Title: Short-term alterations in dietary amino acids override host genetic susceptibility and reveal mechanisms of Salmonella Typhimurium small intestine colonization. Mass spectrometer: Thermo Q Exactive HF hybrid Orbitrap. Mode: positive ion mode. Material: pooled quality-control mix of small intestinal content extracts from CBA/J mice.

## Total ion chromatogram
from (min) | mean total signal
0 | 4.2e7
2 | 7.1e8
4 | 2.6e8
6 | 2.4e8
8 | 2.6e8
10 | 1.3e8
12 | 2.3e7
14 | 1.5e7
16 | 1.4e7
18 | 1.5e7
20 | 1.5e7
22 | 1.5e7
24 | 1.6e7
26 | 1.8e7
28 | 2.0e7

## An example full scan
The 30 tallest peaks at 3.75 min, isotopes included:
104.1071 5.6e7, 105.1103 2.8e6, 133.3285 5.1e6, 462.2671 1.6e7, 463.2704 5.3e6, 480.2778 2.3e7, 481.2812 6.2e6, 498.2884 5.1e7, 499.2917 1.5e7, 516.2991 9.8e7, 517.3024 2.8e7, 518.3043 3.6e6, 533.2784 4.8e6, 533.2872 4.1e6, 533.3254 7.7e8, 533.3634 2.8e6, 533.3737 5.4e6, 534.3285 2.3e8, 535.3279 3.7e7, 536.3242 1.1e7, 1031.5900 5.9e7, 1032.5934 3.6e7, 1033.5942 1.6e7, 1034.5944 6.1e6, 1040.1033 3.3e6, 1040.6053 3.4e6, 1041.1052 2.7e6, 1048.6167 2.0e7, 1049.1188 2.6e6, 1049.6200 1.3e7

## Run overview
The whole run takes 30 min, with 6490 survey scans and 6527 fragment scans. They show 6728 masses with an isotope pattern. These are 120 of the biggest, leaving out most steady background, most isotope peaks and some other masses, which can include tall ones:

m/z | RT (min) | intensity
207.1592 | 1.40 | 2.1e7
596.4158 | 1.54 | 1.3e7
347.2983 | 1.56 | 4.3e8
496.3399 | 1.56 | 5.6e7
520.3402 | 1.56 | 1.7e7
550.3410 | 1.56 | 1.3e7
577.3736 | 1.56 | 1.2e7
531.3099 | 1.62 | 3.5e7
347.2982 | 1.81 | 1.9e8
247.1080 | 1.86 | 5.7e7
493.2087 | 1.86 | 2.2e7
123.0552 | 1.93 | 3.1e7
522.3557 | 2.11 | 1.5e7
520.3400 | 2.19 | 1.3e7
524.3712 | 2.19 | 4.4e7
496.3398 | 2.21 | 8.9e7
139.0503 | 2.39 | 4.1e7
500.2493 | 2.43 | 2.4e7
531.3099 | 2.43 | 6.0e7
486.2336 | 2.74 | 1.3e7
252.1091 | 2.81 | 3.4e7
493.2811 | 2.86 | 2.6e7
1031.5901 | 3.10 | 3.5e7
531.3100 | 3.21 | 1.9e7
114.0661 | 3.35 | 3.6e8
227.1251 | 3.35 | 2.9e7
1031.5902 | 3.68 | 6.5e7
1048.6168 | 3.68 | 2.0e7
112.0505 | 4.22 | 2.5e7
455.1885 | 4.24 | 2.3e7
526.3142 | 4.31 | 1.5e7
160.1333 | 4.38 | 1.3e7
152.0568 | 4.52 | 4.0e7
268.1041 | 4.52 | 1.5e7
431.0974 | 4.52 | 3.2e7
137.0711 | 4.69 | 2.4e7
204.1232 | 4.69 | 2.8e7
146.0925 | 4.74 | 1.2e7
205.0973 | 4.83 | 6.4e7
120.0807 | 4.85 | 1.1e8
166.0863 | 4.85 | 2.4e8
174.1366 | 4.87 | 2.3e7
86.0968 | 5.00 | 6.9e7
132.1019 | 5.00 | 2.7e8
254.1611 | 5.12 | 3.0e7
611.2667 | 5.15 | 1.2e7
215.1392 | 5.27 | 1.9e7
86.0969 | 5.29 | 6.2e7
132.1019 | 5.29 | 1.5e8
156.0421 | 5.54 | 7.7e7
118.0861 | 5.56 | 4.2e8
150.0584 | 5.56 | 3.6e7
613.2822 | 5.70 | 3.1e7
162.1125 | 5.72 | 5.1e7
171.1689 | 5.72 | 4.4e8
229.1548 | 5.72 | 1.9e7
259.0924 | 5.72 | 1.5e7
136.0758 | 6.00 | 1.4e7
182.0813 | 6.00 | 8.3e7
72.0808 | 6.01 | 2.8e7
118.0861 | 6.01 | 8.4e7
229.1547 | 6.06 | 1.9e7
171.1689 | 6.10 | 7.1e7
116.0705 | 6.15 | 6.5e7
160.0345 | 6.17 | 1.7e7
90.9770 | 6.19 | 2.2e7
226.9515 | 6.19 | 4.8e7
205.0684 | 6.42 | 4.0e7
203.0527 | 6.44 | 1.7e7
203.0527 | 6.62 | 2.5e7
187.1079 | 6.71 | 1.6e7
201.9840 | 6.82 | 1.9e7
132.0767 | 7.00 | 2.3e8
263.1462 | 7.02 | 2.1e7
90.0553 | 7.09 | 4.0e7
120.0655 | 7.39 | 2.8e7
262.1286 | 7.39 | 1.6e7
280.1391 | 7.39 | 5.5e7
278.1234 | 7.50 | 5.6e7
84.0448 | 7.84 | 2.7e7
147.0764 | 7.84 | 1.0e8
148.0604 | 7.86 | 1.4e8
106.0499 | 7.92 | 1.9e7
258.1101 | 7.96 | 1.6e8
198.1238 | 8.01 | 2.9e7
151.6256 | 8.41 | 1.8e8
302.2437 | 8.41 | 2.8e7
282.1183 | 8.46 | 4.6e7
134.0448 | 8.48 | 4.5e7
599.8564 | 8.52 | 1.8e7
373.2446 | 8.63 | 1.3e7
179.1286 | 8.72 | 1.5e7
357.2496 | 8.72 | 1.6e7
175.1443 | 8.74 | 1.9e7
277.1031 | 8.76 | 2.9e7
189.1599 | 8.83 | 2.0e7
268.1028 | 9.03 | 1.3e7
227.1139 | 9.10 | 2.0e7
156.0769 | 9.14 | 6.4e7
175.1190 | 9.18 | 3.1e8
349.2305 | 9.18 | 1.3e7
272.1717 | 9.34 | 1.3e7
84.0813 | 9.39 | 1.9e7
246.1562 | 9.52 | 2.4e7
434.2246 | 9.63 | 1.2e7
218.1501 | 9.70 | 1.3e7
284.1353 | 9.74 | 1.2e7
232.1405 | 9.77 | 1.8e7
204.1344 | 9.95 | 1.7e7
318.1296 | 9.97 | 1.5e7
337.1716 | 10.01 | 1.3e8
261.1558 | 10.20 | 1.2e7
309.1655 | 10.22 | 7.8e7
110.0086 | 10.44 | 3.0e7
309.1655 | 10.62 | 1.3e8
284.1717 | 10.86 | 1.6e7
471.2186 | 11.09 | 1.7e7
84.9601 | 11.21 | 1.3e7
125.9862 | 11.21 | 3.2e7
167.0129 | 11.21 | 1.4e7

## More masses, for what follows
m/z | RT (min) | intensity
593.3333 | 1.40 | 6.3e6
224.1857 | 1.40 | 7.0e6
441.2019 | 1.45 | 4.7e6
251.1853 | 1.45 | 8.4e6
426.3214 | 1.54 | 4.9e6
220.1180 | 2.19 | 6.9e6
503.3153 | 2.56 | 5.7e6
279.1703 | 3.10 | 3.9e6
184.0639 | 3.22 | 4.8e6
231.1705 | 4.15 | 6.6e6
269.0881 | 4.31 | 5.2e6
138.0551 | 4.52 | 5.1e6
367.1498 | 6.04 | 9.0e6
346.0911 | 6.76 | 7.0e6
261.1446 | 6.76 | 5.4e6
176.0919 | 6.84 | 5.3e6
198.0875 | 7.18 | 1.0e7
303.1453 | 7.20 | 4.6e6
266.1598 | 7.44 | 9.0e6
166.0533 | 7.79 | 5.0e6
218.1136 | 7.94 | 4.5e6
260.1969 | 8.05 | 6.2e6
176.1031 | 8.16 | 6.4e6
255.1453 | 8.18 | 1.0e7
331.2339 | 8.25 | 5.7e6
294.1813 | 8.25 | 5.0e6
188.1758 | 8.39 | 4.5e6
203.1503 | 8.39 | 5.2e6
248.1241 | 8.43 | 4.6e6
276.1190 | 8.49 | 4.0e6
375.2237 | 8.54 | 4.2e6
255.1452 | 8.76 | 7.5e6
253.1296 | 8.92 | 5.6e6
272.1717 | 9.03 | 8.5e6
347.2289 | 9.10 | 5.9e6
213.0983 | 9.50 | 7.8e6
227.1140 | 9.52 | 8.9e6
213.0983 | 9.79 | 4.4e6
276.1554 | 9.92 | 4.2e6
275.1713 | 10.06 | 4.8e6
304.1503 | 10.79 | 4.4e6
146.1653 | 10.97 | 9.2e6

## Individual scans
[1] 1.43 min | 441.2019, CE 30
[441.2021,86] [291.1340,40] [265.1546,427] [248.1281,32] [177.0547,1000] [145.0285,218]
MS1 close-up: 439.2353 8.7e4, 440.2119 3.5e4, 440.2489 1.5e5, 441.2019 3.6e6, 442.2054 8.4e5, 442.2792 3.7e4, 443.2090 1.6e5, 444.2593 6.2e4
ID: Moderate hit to Diferuloyl putrescine, COc1cc(C=CC(=O)NCCCCNC(=O)C=Cc2ccc(O)c(OC)c2)ccc1O; C24H28N2O6 as [M+H]+. The formula is firmer than the structure.
Peak formulas, by exact mass: 145.0285 C9H5O2+ | 177.0547 C10H9O3+ | 248.1281 C14H18NO3+ | 265.1546 C14H21N2O3+ | 291.1340 C15H19N2O4+ | 441.2021 C24H29N2O6+ (precursor)

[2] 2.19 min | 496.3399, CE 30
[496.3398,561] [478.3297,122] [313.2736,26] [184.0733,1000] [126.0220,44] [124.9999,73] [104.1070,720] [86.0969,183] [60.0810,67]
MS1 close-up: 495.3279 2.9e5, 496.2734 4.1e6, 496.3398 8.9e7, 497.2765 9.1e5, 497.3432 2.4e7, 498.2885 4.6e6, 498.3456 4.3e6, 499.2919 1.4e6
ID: Fragments are those of a lysophosphatidylcholine. Mass fits LPC 16:0, C24H50NO7P, as [M+H]+. Branching and the place of the chain on the backbone are not determined.
Peak formulas, by exact mass: 60.0810 C3H10N+ | 86.0969 C5H12N+ | 104.1070 C5H14NO+ | 124.9999 C2H6O4P+ | 184.0733 C5H15NO4P+ | 478.3297 C24H49NO6P+ | 496.3398 C24H51NO7P+ (precursor)

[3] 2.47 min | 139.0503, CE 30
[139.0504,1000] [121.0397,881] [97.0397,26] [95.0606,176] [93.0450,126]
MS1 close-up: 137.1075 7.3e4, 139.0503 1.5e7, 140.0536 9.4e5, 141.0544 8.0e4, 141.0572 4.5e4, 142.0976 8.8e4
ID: Putatively Urocanic acid (C6H6N2O2, [M+H]+): O=C(O)C=Cc1c[nH]cn1.
Peak formulas, by exact mass: 93.0450 C5H5N2+ | 95.0606 C5H7N2+ | 97.0397 C4H5N2O+ | 121.0397 C6H5N2O+ | 139.0504 C6H7N2O2+ (precursor)

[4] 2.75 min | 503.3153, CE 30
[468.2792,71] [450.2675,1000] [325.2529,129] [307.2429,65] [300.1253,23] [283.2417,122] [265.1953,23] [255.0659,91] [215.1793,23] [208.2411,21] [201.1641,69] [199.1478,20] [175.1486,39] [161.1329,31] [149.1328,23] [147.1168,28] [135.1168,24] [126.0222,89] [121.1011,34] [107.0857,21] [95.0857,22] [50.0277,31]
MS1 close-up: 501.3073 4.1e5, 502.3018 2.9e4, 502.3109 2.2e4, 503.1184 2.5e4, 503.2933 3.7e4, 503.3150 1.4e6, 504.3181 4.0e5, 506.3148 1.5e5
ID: CC(CC(=O)NCCS(=O)(=O)O)C1CCC2C3C(O)CC4CC(O)CCC4(C)C3CCC12C or a close isomer (C25H43NO6S, [M+NH4]+).
Candidates for C25H43NO6S [M+NH4]+, with the chance of each: CC(CC(=O)NCCS(=O)(=O)O)C1CCC2C3C(O)CC4CC(O)CCC4(C)C3CCC12C (0.41) | CC(CC(=O)NCCS(=O)(=O)O)C1CCC2C1C(C)CC1C2C(O)CC2CC(O)CCC21C (0.12) | CC12CCC(O)CC1CCC1C2CC(O)C2(C)C(CCCC(=O)NCCS(=O)(=O)O)CCC12 (0.06) | not listed (0.41)
Peak formulas, by exact mass: 126.0222 C2H8NO3S+ | 201.1641 C15H21+ | 307.2429 C23H31+ | 325.2529 C23H33O+ | 450.2675 C25H40NO4S+ | 468.2792 C25H42NO5S+

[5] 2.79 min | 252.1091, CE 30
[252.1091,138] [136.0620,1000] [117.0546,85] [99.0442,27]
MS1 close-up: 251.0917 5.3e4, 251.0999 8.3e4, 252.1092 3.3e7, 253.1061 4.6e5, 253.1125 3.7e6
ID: Putatively Deoxyadenosine (C10H13N5O3, [M+H]+): Nc1ncnc2c1ncn2C1CC(O)C(CO)O1.
Peak formulas, by exact mass: 99.0442 C5H7O2+ | 117.0546 C5H9O3+ (*C1CC(O)C(CO)O1) | 136.0620 C5H6N5+ protonated adenine | 252.1091 C10H14N5O3+ (precursor)

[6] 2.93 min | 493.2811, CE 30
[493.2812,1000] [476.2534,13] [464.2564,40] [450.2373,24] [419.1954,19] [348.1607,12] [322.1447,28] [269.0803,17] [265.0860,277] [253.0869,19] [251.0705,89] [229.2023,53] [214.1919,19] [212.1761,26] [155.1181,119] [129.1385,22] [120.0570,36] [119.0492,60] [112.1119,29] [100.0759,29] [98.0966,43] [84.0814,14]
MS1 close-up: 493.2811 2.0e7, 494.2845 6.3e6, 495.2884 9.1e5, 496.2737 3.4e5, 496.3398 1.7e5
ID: Tentatively O=C1C2c3cc(ccc3OC2c2ccc(O)cc2)C2CC(O)=NCCCN1CCCCNCCCN2 or a related isomer (C28H36N4O4, [M+H]+).
Candidates for C28H36N4O4 [M+H]+, with the chance of each: O=C1C2c3cc(ccc3OC2c2ccc(O)cc2)C2CC(O)=NCCCN1CCCCNCCCN2 (0.35) | O=C1CC2NCCCNCCCCN(CCCN1)C(=O)C=Cc1ccc(O)c(c1)Oc1ccc2cc1 (0.12) | O=C1CC2NCCCNCCCCN(CCCN1)C(=O)C1c3c(cccc32)OC1c1ccc(O)cc1 (0.11) | O=C1CC2NCCCCNCCCN(CCCN1)C(=O)C1c3cc2ccc3OC1c1ccc(O)cc1 (0.06) | not listed (0.36)
Peak formulas, by exact mass: 84.0814 C5H10N+ | 98.0966 C6H12N+ | 100.0759 C5H10NO+ | 112.1119 C7H14N+ | 119.0492 C8H7O+ | 120.0570 C8H8O+• | 129.1385 C7H17N2+ | 155.1181 C8H15N2O+ | 212.1761 C11H22N3O+ | 214.1919 C11H24N3O+ | 229.2023 C11H25N4O+ | 251.0705 C16H11O3+ | 253.0869 C16H13O3+ | 265.0860 C17H13O3+ | 269.0803 C16H13O4+ | 322.1447 C20H20NO3+ | 348.1607 C22H22NO3+ | 493.2812 C28H37N4O4+ (precursor)

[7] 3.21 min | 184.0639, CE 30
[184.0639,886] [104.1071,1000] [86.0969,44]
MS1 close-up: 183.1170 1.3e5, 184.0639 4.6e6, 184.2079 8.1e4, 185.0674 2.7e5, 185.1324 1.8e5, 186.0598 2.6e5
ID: [M+H]+ of C5H13NO4S, probably choline sulfate, C[N+](C)(C)CCOS(=O)(=O)[O-]. Likely class: Organic sulfuric acids and derivatives.
Candidates for C5H13NO4S [M+H]+, with the chance of each: choline sulfate, C[N+](C)(C)CCOS(=O)(=O)[O-] (0.82) | not listed (0.18)
Peak formulas, by exact mass: 86.0969 C5H12N+ | 104.1071 C5H14NO+ choline | 184.0639 C5H14NO4S+ (precursor)

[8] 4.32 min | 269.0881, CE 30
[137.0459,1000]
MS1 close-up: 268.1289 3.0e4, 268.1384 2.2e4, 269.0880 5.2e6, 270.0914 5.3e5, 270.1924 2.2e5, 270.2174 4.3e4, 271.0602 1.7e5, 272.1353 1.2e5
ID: [M+H]+ of C10H12N4O5, probably Inosine, O=c1nc[nH]c2c1ncn2C1OC(CO)C(O)C1O. This scan alone may not settle the call.
Candidates for C10H12N4O5 [M+H]+, with the chance of each: Inosine, O=c1nc[nH]c2c1ncn2C1OC(CO)C(O)C1O (0.75) | Allopurinol riboside, OCC1OC(n2ncc3c(O)ncnc32)C(O)C1O (0.03) | not listed (0.22)
Peak formulas, by exact mass: 137.0459 C5H5N4O+ (*n1cnc2c(=O)nc[nH]c21)

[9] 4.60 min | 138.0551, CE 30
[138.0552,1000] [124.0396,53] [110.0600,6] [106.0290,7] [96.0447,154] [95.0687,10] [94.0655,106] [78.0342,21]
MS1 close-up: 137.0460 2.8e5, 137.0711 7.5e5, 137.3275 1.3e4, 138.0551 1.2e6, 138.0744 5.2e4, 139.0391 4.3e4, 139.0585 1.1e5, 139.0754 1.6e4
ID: [M+H]+ of Homarine (C7H7NO2); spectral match. C[n+]1ccccc1C(=O)[O-].
Peak formulas, by exact mass: 78.0342 C5H4N+ | 94.0655 C6H8N+ | 96.0447 C5H6NO+ | 110.0600 C6H8NO+ | 124.0396 C6H6NO2+ | 138.0552 C7H8NO2+ (precursor)

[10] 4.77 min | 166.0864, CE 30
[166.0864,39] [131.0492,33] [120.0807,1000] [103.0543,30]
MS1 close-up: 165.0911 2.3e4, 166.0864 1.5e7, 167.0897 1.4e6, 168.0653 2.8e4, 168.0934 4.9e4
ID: Putatively Phenylalanine (C9H11NO2, [M+H]+): NC(Cc1ccccc1)C(=O)O.
Peak formulas, by exact mass: 103.0543 C8H7+ | 120.0807 C8H10N+ | 131.0492 C9H7O+ | 166.0864 C9H12NO2+ (precursor)

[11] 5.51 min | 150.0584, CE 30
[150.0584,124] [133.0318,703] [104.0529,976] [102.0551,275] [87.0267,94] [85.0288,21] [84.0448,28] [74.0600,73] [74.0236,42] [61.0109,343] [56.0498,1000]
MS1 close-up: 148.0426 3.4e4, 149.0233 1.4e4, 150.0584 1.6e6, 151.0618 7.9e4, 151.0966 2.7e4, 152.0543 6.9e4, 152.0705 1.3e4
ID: [M+H]+, C5H11NO2S, CSCCC(N)C(=O)O, Methionine [level 2].
Peak formulas, by exact mass: 56.0498 C3H6N+ | 61.0109 C2H5S+ | 74.0236 C2H4NO2+ | 74.0600 C3H8NO+ | 84.0448 C4H6NO+ | 85.0288 C4H5O2+ | 87.0267 C4H7S+ | 102.0551 C4H8NO2+ | 104.0529 C4H10NS+ | 133.0318 C5H9O2S+ | 150.0584 C5H12NO2S+ (precursor)

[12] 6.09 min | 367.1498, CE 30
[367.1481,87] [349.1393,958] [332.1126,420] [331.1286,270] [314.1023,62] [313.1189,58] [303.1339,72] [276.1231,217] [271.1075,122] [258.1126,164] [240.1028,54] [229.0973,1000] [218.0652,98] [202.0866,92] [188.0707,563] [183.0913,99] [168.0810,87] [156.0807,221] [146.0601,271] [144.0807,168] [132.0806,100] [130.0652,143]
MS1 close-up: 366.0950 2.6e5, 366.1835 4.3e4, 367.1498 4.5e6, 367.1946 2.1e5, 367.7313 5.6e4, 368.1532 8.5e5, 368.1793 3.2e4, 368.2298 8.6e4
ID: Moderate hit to 1-beta-D-Glucopyranosyl-L-tryptophan, NC(Cc1cn(C2OC(CO)C(O)C(O)C2O)c2ccccc12)C(=O)O; C17H22N2O7 as [M+H]+. The formula is firmer than the structure.
Peak formulas, by exact mass: 130.0652 C9H8N+ | 132.0806 C9H10N+ | 144.0807 C10H10N+ | 146.0601 C9H8NO+ | 156.0807 C11H10N+ | 168.0810 C12H10N+ | 183.0913 C12H11N2+ | 188.0707 C11H10NO2+ | 202.0866 C12H12NO2+ | 218.0652 C8H12NO6+ | 229.0973 C13H13N2O2+ | 240.1028 C15H14NO2+ | 258.1126 C15H16NO3+ | 276.1231 C15H18NO4+ | 303.1339 C16H19N2O4+ | 314.1023 C17H16NO5+ | 332.1126 C17H18NO6+ | 367.1481 C17H23N2O7+ (precursor)

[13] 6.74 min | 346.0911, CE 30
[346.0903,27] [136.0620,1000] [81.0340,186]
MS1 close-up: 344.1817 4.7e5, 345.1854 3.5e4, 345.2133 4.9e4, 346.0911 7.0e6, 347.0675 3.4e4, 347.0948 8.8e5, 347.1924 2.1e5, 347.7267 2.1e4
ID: Tentatively COP(=O)(O)OC1CC(n2cnc3c(N)ncnc32)OC1CO or a related isomer (C11H16N5O6P, [M+H]+).
Candidates for C11H16N5O6P [M+H]+, with the chance of each: COP(=O)(O)OC1CC(n2cnc3c(N)ncnc32)OC1CO (0.41) | COP(=O)(O)OCC1OC(n2cnc3c(N)ncnc32)CC1O (0.06) | not listed (0.53)
Peak formulas, by exact mass: 81.0340 C5H5O+ | 136.0620 C5H6N5+ | 346.0903 C11H17N5O6P+ (precursor)

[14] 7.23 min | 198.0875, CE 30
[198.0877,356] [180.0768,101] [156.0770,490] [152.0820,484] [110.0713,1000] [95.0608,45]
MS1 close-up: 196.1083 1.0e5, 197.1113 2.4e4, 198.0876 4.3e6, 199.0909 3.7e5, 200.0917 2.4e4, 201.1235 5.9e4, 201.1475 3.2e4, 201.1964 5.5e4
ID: Putatively N-Acetylhistidine (C8H11N3O3, [M+H]+): CC(=O)NC(Cc1cnc[nH]1)C(=O)O.
Peak formulas, by exact mass: 95.0608 C5H7N2+ | 110.0713 C5H8N3+ histidine immonium | 152.0820 C7H10N3O+ | 156.0770 C6H10N3O2+ | 180.0768 C8H10N3O2+ | 198.0877 C8H12N3O3+ (precursor)

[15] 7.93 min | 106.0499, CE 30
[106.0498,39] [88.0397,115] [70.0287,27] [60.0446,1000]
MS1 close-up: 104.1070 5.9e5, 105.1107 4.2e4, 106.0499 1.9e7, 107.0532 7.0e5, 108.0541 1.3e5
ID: [M+H]+ of C3H7NO3: SERINE, NC(CO)C(=O)O.
Candidates for C3H7NO3 [M+H]+, with the chance of each: SERINE, NC(CO)C(=O)O (0.92) | not listed (0.08)
Peak formulas, by exact mass: 60.0446 C2H6NO+ | 88.0397 C3H6NO2+ | 106.0498 C3H8NO3+ (precursor)

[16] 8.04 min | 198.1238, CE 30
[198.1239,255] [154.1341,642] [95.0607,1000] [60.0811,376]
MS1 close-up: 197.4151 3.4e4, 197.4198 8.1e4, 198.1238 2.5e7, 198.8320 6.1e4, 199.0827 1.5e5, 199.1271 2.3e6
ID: [M+H]+ of C9H15N3O2, probably Hercynine, C[N+](C)(C)C(Cc1cnc[nH]1)C(=O)[O-].
Candidates for C9H15N3O2 [M+H]+, with the chance of each: Hercynine, C[N+](C)(C)C(Cc1cnc[nH]1)C(=O)[O-] (0.71) | not listed (0.29)
Peak formulas, by exact mass: 60.0811 C3H10N+ protonated trimethylamine | 95.0607 C5H7N2+ | 154.1341 C8H16N3+ | 198.1239 C9H16N3O2+ (precursor)

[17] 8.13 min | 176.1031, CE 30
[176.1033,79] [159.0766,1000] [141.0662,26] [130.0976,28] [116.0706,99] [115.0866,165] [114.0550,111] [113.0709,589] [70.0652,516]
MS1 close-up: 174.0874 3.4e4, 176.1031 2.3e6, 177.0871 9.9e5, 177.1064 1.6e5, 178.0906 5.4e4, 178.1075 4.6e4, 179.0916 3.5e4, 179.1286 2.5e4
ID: [M+H]+ of Citrulline (C6H13N3O3); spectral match. NC(=O)NCCCC(N)C(=O)O.
Peak formulas, by exact mass: 70.0652 C4H8N+ | 113.0709 C5H9N2O+ | 114.0550 C5H8NO2+ | 115.0866 C5H11N2O+ | 116.0706 C5H10NO2+ (*CCCC(N)C(=O)O) | 130.0976 C5H12N3O+ | 141.0662 C6H9N2O2+ | 159.0766 C6H11N2O3+ | 176.1033 C6H14N3O3+ (precursor)

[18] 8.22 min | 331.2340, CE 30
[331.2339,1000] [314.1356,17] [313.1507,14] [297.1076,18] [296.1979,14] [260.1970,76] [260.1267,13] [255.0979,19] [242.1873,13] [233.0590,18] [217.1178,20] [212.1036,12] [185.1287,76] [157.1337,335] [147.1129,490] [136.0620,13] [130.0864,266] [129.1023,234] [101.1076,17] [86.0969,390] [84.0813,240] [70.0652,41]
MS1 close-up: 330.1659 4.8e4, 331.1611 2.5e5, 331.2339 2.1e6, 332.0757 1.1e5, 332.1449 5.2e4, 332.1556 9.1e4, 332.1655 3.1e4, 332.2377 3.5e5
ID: Tentatively alanylisoleucyllysine, CCC(C)C(NC(=O)C(C)N)C(=O)NC(CCCCN)C(=O)O or a related isomer (C15H30N4O4, [M+H]+).
Candidates for C15H30N4O4 [M+H]+, with the chance of each: alanylisoleucyllysine, CCC(C)C(NC(=O)C(C)N)C(=O)NC(CCCCN)C(=O)O (0.08) | alanylleucyllysine, CC(C)CC(NC(=O)C(C)N)C(=O)NC(CCCCN)C(=O)O (0.06) | not listed (0.86)
Peak formulas, by exact mass: 70.0652 C4H8N+ | 84.0813 C5H10N+ | 86.0969 C5H12N+ | 129.1023 C6H13N2O+ | 130.0864 C6H12NO2+ | 147.1129 C6H15N2O2+ | 157.1337 C8H17N2O+ | 185.1287 C9H17N2O2+ | 217.1178 C9H17N2O4+ | 260.1970 C12H26N3O3+ | 331.2339 C15H31N4O4+ (precursor)

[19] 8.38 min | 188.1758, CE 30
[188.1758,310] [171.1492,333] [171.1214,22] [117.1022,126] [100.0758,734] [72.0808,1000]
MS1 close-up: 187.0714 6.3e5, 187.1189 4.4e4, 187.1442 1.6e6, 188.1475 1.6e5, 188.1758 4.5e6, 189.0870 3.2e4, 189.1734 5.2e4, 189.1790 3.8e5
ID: C9H21N3O, seen as [M+H]+. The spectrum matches N1-Acetylspermidine, CC(=O)NCCCNCCCCN (MSI level 2).
Peak formulas, by exact mass: 72.0808 C4H10N+ (*CCCCN) | 100.0758 C5H10NO+ (*CCCNC(C)=O) | 117.1022 C5H13N2O+ (*NCCCNC(C)=O) | 171.1492 C9H19N2O+ | 188.1758 C9H22N3O+ (precursor)

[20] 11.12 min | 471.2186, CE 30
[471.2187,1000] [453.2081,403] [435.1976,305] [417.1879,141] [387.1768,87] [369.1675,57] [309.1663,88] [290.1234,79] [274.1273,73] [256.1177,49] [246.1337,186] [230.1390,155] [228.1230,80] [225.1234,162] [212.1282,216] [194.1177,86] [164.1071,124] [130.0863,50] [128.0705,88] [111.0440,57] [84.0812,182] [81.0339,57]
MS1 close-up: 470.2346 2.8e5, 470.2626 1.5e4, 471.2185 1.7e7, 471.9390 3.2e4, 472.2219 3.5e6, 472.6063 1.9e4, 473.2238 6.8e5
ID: Tentatively O=C(O)C(CCCCNCC(=O)C(O)C(O)C(O)CO)NCC(=O)C(O)C(O)C(O)CO or a related isomer (C18H34N2O12, [M+H]+).
Candidates for C18H34N2O12 [M+H]+, with the chance of each: O=C(O)C(CCCCNCC(=O)C(O)C(O)C(O)CO)NCC(=O)C(O)C(O)C(O)CO (0.17) | NC(CCCCNCC(=O)C(O)C(OC1OC(CO)C(O)C(O)C1O)C(O)CO)C(=O)O (0.10) | NC(CCCCNCC1(O)OCC(O)C(OC2OC(CO)C(O)C(O)C2O)C1O)C(=O)O (0.03) | not listed (0.70)
Peak formulas, by exact mass: 81.0339 C5H5O+ | 84.0812 C5H10N+ | 111.0440 C6H7O2+ | 128.0705 C6H10NO2+ | 130.0863 C6H12NO2+ | 164.1071 C10H14NO+ | 194.1177 C11H16NO2+ | 212.1282 C11H18NO3+ | 225.1234 C11H17N2O3+ | 228.1230 C11H18NO4+ | 230.1390 C11H20NO4+ | 246.1337 C11H20NO5+ | 256.1177 C12H18NO5+ | 290.1234 C12H20NO7+ | 309.1663 C12H25N2O7+ | 387.1768 C17H27N2O8+ | 417.1879 C18H29N2O9+ | 435.1976 C18H31N2O10+ | 453.2081 C18H33N2O11+ | 471.2187 C18H35N2O12+ (precursor)

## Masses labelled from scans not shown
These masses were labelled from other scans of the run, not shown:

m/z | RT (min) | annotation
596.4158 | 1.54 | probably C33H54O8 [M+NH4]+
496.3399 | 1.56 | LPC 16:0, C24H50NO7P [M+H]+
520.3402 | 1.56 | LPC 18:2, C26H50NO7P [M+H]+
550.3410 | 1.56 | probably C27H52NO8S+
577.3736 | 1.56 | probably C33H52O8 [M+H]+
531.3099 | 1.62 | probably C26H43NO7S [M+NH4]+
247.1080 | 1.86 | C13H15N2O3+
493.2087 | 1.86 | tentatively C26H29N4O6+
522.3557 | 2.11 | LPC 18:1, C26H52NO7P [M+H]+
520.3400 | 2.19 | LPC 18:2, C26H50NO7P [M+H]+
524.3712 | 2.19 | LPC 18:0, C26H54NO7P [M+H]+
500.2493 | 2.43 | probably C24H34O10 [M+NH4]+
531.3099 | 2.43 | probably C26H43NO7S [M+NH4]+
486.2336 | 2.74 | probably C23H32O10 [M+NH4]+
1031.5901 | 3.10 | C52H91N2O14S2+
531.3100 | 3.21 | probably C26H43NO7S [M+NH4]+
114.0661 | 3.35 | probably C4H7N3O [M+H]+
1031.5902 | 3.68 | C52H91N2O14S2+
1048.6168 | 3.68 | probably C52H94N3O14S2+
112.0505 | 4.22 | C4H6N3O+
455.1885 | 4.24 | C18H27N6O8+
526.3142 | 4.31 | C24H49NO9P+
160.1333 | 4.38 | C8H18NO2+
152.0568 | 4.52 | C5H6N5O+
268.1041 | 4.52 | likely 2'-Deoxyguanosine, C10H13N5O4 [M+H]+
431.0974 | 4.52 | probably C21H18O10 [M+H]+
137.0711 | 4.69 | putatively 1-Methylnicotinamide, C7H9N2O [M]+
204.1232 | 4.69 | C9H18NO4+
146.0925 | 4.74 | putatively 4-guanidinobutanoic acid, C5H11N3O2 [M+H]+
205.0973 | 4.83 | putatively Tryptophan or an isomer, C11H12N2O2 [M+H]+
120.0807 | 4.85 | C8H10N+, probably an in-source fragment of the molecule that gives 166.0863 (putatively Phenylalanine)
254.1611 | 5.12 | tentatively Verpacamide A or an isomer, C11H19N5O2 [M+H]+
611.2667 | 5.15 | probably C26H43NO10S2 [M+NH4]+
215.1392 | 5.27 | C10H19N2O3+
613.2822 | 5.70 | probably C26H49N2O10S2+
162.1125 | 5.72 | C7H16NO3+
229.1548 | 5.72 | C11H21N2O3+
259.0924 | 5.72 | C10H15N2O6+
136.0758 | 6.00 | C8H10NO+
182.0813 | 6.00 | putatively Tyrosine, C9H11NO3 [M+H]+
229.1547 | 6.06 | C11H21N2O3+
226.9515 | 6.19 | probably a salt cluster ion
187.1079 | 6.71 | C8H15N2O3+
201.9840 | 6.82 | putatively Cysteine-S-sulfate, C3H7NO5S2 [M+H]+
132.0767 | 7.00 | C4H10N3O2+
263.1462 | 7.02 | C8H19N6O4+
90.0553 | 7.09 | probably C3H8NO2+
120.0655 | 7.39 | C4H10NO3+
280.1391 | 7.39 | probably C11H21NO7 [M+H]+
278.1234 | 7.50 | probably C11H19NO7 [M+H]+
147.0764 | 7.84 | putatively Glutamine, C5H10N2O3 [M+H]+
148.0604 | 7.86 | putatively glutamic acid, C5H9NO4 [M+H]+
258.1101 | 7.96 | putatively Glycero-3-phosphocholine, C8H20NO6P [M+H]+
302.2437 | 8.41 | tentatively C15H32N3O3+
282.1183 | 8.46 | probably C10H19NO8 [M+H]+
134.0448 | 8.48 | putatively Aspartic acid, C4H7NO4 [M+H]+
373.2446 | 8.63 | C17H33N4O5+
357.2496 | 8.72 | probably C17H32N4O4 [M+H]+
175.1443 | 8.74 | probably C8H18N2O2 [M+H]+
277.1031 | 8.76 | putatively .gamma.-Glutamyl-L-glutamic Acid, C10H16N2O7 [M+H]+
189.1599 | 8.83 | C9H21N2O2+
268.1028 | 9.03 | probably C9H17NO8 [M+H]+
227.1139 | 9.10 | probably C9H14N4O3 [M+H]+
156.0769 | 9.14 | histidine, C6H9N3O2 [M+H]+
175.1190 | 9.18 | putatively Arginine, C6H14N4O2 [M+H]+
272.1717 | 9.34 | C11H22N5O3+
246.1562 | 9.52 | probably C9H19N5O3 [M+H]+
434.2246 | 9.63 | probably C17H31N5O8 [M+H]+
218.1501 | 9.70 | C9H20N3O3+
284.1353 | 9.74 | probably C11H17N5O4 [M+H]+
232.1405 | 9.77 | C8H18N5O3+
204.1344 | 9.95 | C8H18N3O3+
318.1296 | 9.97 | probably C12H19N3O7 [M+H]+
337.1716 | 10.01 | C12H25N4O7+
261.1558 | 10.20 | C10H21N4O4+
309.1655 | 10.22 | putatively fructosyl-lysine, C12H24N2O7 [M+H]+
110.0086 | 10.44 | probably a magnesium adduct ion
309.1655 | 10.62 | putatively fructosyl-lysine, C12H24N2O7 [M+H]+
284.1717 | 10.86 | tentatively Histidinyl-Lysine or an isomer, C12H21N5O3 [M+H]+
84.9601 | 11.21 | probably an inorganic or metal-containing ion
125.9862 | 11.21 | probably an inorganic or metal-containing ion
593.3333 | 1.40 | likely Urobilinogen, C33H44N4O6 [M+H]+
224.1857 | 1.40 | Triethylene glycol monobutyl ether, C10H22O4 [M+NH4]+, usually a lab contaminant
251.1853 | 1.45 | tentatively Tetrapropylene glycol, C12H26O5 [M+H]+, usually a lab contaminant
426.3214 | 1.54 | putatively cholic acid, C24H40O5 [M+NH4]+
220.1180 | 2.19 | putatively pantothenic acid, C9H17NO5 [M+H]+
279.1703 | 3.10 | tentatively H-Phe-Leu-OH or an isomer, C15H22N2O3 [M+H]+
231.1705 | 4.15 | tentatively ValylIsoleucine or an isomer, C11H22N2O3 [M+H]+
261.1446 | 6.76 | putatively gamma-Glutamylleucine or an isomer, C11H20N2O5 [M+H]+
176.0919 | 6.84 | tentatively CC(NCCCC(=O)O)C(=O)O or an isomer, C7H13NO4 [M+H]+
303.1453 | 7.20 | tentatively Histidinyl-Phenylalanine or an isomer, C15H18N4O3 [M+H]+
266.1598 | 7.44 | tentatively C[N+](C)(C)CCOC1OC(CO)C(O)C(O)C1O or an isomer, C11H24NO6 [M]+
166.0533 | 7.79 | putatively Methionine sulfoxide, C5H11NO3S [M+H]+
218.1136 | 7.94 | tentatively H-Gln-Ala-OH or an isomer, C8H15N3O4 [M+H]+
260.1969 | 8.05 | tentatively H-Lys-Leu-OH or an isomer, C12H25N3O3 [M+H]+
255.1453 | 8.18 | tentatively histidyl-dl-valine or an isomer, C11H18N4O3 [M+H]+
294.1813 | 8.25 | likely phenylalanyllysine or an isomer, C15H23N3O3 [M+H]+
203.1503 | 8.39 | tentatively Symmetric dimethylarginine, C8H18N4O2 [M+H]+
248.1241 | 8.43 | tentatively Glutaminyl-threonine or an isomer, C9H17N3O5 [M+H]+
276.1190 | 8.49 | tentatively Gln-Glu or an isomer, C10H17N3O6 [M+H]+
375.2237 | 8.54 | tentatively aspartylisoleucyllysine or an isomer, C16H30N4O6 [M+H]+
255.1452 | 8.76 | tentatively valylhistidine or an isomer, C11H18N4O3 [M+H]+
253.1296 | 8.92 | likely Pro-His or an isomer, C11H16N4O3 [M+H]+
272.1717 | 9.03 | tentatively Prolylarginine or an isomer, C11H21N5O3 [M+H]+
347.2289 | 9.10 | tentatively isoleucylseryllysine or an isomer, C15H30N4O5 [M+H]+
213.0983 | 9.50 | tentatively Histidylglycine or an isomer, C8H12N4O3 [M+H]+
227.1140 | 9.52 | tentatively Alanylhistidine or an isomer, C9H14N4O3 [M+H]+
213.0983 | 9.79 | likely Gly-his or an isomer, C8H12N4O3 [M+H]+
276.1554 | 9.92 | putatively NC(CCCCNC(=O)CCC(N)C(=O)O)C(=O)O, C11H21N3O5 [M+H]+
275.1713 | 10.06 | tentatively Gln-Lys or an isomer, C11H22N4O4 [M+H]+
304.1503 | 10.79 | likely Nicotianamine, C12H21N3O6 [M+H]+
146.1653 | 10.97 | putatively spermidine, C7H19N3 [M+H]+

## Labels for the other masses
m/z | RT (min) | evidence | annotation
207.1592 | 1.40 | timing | probably [M+H]+ of the molecule that gives 224.1857 (Triethylene glycol monobutyl ether), usually a lab contaminant
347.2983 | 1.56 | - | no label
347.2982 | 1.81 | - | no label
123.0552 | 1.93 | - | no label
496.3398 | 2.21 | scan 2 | LPC 16:0, C24H50NO7P [M+H]+
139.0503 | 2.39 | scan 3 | putatively Urocanic acid, C6H6N2O2 [M+H]+
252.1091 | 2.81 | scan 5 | putatively Deoxyadenosine, C10H13N5O3 [M+H]+
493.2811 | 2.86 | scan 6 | tentatively O=C1C2c3cc(ccc3OC2c2ccc(O)cc2)C2CC(O)=NCCCN1CCCCNCCCN2 or an isomer, C28H36N4O4 [M+H]+
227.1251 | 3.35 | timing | probably [2M+H]+ of the molecule that gives 114.0661 (C4H7N3O)
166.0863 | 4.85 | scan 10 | putatively Phenylalanine, C9H11NO2 [M+H]+
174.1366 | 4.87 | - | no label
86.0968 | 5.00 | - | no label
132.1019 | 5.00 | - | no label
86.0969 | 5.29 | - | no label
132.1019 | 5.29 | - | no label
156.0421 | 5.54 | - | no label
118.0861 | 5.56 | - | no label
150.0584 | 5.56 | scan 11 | putatively Methionine, C5H11NO2S [M+H]+
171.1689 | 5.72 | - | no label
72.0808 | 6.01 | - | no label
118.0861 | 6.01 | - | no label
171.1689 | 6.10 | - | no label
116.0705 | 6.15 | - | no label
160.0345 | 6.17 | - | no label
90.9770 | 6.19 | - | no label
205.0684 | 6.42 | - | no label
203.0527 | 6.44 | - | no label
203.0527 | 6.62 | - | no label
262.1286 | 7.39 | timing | probably [M+H-H2O]+ of the molecule that gives 280.1391 (C11H21NO7)
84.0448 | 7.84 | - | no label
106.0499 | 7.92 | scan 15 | SERINE, C3H7NO3 [M+H]+
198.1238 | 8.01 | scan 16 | likely Hercynine, C9H15N3O2 [M+H]+
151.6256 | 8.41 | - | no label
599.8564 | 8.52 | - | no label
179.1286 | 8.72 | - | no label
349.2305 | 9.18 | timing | probably [2M+H]+ of the molecule that gives 175.1190 (putatively Arginine)
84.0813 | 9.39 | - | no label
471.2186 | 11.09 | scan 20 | tentatively O=C(O)C(CCCCNCC(=O)C(O)C(O)C(O)CO)NCC(=O)C(O)C(O)C(O)CO or an isomer, C18H34N2O12 [M+H]+
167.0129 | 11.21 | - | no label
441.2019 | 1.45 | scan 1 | tentatively Diferuloyl putrescine or an isomer, C24H28N2O6 [M+H]+
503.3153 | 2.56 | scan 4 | CC(CC(=O)NCCS(=O)(=O)O)C1CCC2C3C(O)CC4CC(O)CCC4(C)C3CCC12C or an isomer, C25H43NO6S [M+NH4]+
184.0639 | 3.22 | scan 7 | likely choline sulfate, C5H13NO4S [M+H]+
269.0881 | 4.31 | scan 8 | likely Inosine, C10H12N4O5 [M+H]+
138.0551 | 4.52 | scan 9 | putatively Homarine, C7H7NO2 [M+H]+
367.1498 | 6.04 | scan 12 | tentatively 1-beta-D-Glucopyranosyl-L-tryptophan or an isomer, C17H22N2O7 [M+H]+
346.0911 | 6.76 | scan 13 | tentatively COP(=O)(O)OC1CC(n2cnc3c(N)ncnc32)OC1CO or an isomer, C11H16N5O6P [M+H]+
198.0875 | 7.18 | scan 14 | putatively N-Acetylhistidine, C8H11N3O3 [M+H]+
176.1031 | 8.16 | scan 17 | putatively Citrulline, C6H13N3O3 [M+H]+
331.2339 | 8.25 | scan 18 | tentatively alanylisoleucyllysine or an isomer, C15H30N4O4 [M+H]+
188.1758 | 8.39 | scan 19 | putatively N1-Acetylspermidine, C9H21N3O [M+H]+

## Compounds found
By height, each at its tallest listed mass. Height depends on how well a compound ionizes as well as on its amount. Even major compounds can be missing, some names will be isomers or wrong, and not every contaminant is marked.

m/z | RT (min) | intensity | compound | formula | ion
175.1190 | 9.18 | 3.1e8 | putatively Arginine | C6H14N4O2 | [M+H]+
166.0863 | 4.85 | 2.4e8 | putatively Phenylalanine | C9H11NO2 | [M+H]+
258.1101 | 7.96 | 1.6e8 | putatively Glycero-3-phosphocholine | C8H20NO6P | [M+H]+
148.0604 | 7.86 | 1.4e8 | putatively glutamic acid | C5H9NO4 | [M+H]+
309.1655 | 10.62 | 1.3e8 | putatively fructosyl-lysine | C12H24N2O7 | [M+H]+
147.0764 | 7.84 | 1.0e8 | putatively Glutamine | C5H10N2O3 | [M+H]+
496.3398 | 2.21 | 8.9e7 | LPC 16:0 | C24H50NO7P | [M+H]+
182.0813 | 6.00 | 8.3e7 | putatively Tyrosine | C9H11NO3 | [M+H]+
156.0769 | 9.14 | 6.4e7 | histidine | C6H9N3O2 | [M+H]+
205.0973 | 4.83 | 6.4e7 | putatively Tryptophan or an isomer | C11H12N2O2 | [M+H]+
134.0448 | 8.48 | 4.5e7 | putatively Aspartic acid | C4H7NO4 | [M+H]+
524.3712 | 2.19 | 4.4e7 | LPC 18:0 | C26H54NO7P | [M+H]+
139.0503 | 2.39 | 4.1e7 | putatively Urocanic acid | C6H6N2O2 | [M+H]+
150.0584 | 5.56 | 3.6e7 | putatively Methionine | C5H11NO2S | [M+H]+
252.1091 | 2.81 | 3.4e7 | putatively Deoxyadenosine | C10H13N5O3 | [M+H]+
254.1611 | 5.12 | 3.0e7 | tentatively Verpacamide A or an isomer | C11H19N5O2 | [M+H]+
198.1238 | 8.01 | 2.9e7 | likely Hercynine | C9H15N3O2 | [M+H]+
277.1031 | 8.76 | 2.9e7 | putatively .gamma.-Glutamyl-L-glutamic Acid | C10H16N2O7 | [M+H]+
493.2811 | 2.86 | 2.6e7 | tentatively O=C1C2c3cc(ccc3OC2c2ccc(O)cc2)C2CC(O)=NCCCN1CCCCNCCCN2 or an isomer | C28H36N4O4 | [M+H]+
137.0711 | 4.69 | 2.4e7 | putatively 1-Methylnicotinamide | C7H9N2O | [M]+
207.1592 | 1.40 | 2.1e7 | Triethylene glycol monobutyl ether, usually a lab contaminant | C10H22O4 | probably [M+H]+
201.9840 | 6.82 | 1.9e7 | putatively Cysteine-S-sulfate | C3H7NO5S2 | [M+H]+
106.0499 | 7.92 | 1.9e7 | SERINE | C3H7NO3 | [M+H]+
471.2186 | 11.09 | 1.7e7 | tentatively O=C(O)C(CCCCNCC(=O)C(O)C(O)C(O)CO)NCC(=O)C(O)C(O)C(O)CO or an isomer | C18H34N2O12 | [M+H]+
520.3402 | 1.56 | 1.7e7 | LPC 18:2 | C26H50NO7P | [M+H]+
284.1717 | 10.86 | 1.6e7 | tentatively Histidinyl-Lysine or an isomer | C12H21N5O3 | [M+H]+
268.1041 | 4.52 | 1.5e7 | likely 2'-Deoxyguanosine | C10H13N5O4 | [M+H]+
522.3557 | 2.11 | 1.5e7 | LPC 18:1 | C26H52NO7P | [M+H]+
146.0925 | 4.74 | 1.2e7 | putatively 4-guanidinobutanoic acid | C5H11N3O2 | [M+H]+
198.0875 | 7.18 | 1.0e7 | putatively N-Acetylhistidine | C8H11N3O3 | [M+H]+
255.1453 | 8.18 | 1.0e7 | tentatively histidyl-dl-valine or an isomer | C11H18N4O3 | [M+H]+
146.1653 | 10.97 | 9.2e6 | putatively spermidine | C7H19N3 | [M+H]+
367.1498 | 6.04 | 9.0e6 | tentatively 1-beta-D-Glucopyranosyl-L-tryptophan or an isomer | C17H22N2O7 | [M+H]+
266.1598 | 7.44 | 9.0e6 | tentatively C[N+](C)(C)CCOC1OC(CO)C(O)C(O)C1O or an isomer | C11H24NO6 | [M]+
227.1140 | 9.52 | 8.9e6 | tentatively Alanylhistidine or an isomer | C9H14N4O3 | [M+H]+
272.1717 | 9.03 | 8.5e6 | tentatively Prolylarginine or an isomer | C11H21N5O3 | [M+H]+
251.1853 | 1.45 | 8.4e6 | tentatively Tetrapropylene glycol, usually a lab contaminant | C12H26O5 | [M+H]+
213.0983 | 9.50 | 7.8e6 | tentatively Histidylglycine or an isomer | C8H12N4O3 | [M+H]+
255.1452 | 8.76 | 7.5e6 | tentatively valylhistidine or an isomer | C11H18N4O3 | [M+H]+
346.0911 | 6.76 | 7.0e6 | tentatively COP(=O)(O)OC1CC(n2cnc3c(N)ncnc32)OC1CO or an isomer | C11H16N5O6P | [M+H]+
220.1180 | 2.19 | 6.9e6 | putatively pantothenic acid | C9H17NO5 | [M+H]+
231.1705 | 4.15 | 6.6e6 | tentatively ValylIsoleucine or an isomer | C11H22N2O3 | [M+H]+
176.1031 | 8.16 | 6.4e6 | putatively Citrulline | C6H13N3O3 | [M+H]+
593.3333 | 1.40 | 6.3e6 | likely Urobilinogen | C33H44N4O6 | [M+H]+
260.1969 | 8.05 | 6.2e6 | tentatively H-Lys-Leu-OH or an isomer | C12H25N3O3 | [M+H]+
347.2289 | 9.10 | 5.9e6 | tentatively isoleucylseryllysine or an isomer | C15H30N4O5 | [M+H]+
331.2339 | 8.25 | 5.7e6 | tentatively alanylisoleucyllysine or an isomer | C15H30N4O4 | [M+H]+
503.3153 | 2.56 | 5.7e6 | CC(CC(=O)NCCS(=O)(=O)O)C1CCC2C3C(O)CC4CC(O)CCC4(C)C3CCC12C or an isomer | C25H43NO6S | [M+NH4]+
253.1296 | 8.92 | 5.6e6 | likely Pro-His or an isomer | C11H16N4O3 | [M+H]+
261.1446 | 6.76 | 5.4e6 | putatively gamma-Glutamylleucine or an isomer | C11H20N2O5 | [M+H]+
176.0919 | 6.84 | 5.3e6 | tentatively CC(NCCCC(=O)O)C(=O)O or an isomer | C7H13NO4 | [M+H]+
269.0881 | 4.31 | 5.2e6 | likely Inosine | C10H12N4O5 | [M+H]+
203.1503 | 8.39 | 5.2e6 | tentatively Symmetric dimethylarginine | C8H18N4O2 | [M+H]+
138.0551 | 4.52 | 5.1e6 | putatively Homarine | C7H7NO2 | [M+H]+
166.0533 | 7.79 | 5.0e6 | putatively Methionine sulfoxide | C5H11NO3S | [M+H]+
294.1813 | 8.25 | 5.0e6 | likely phenylalanyllysine or an isomer | C15H23N3O3 | [M+H]+
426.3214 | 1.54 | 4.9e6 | putatively cholic acid | C24H40O5 | [M+NH4]+
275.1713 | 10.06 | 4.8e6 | tentatively Gln-Lys or an isomer | C11H22N4O4 | [M+H]+
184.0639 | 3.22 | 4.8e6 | likely choline sulfate | C5H13NO4S | [M+H]+
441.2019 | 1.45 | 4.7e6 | tentatively Diferuloyl putrescine or an isomer | C24H28N2O6 | [M+H]+
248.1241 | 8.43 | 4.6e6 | tentatively Glutaminyl-threonine or an isomer | C9H17N3O5 | [M+H]+
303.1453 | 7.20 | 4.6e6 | tentatively Histidinyl-Phenylalanine or an isomer | C15H18N4O3 | [M+H]+
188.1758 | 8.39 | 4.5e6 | putatively N1-Acetylspermidine | C9H21N3O | [M+H]+
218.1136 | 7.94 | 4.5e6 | tentatively H-Gln-Ala-OH or an isomer | C8H15N3O4 | [M+H]+
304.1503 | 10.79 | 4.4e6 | likely Nicotianamine | C12H21N3O6 | [M+H]+
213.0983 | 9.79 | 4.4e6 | likely Gly-his or an isomer | C8H12N4O3 | [M+H]+
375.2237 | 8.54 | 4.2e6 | tentatively aspartylisoleucyllysine or an isomer | C16H30N4O6 | [M+H]+
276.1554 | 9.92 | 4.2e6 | putatively NC(CCCCNC(=O)CCC(N)C(=O)O)C(=O)O | C11H21N3O5 | [M+H]+
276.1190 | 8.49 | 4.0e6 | tentatively Gln-Glu or an isomer | C10H17N3O6 | [M+H]+
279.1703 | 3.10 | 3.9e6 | tentatively H-Phe-Leu-OH or an isomer | C15H22N2O3 | [M+H]+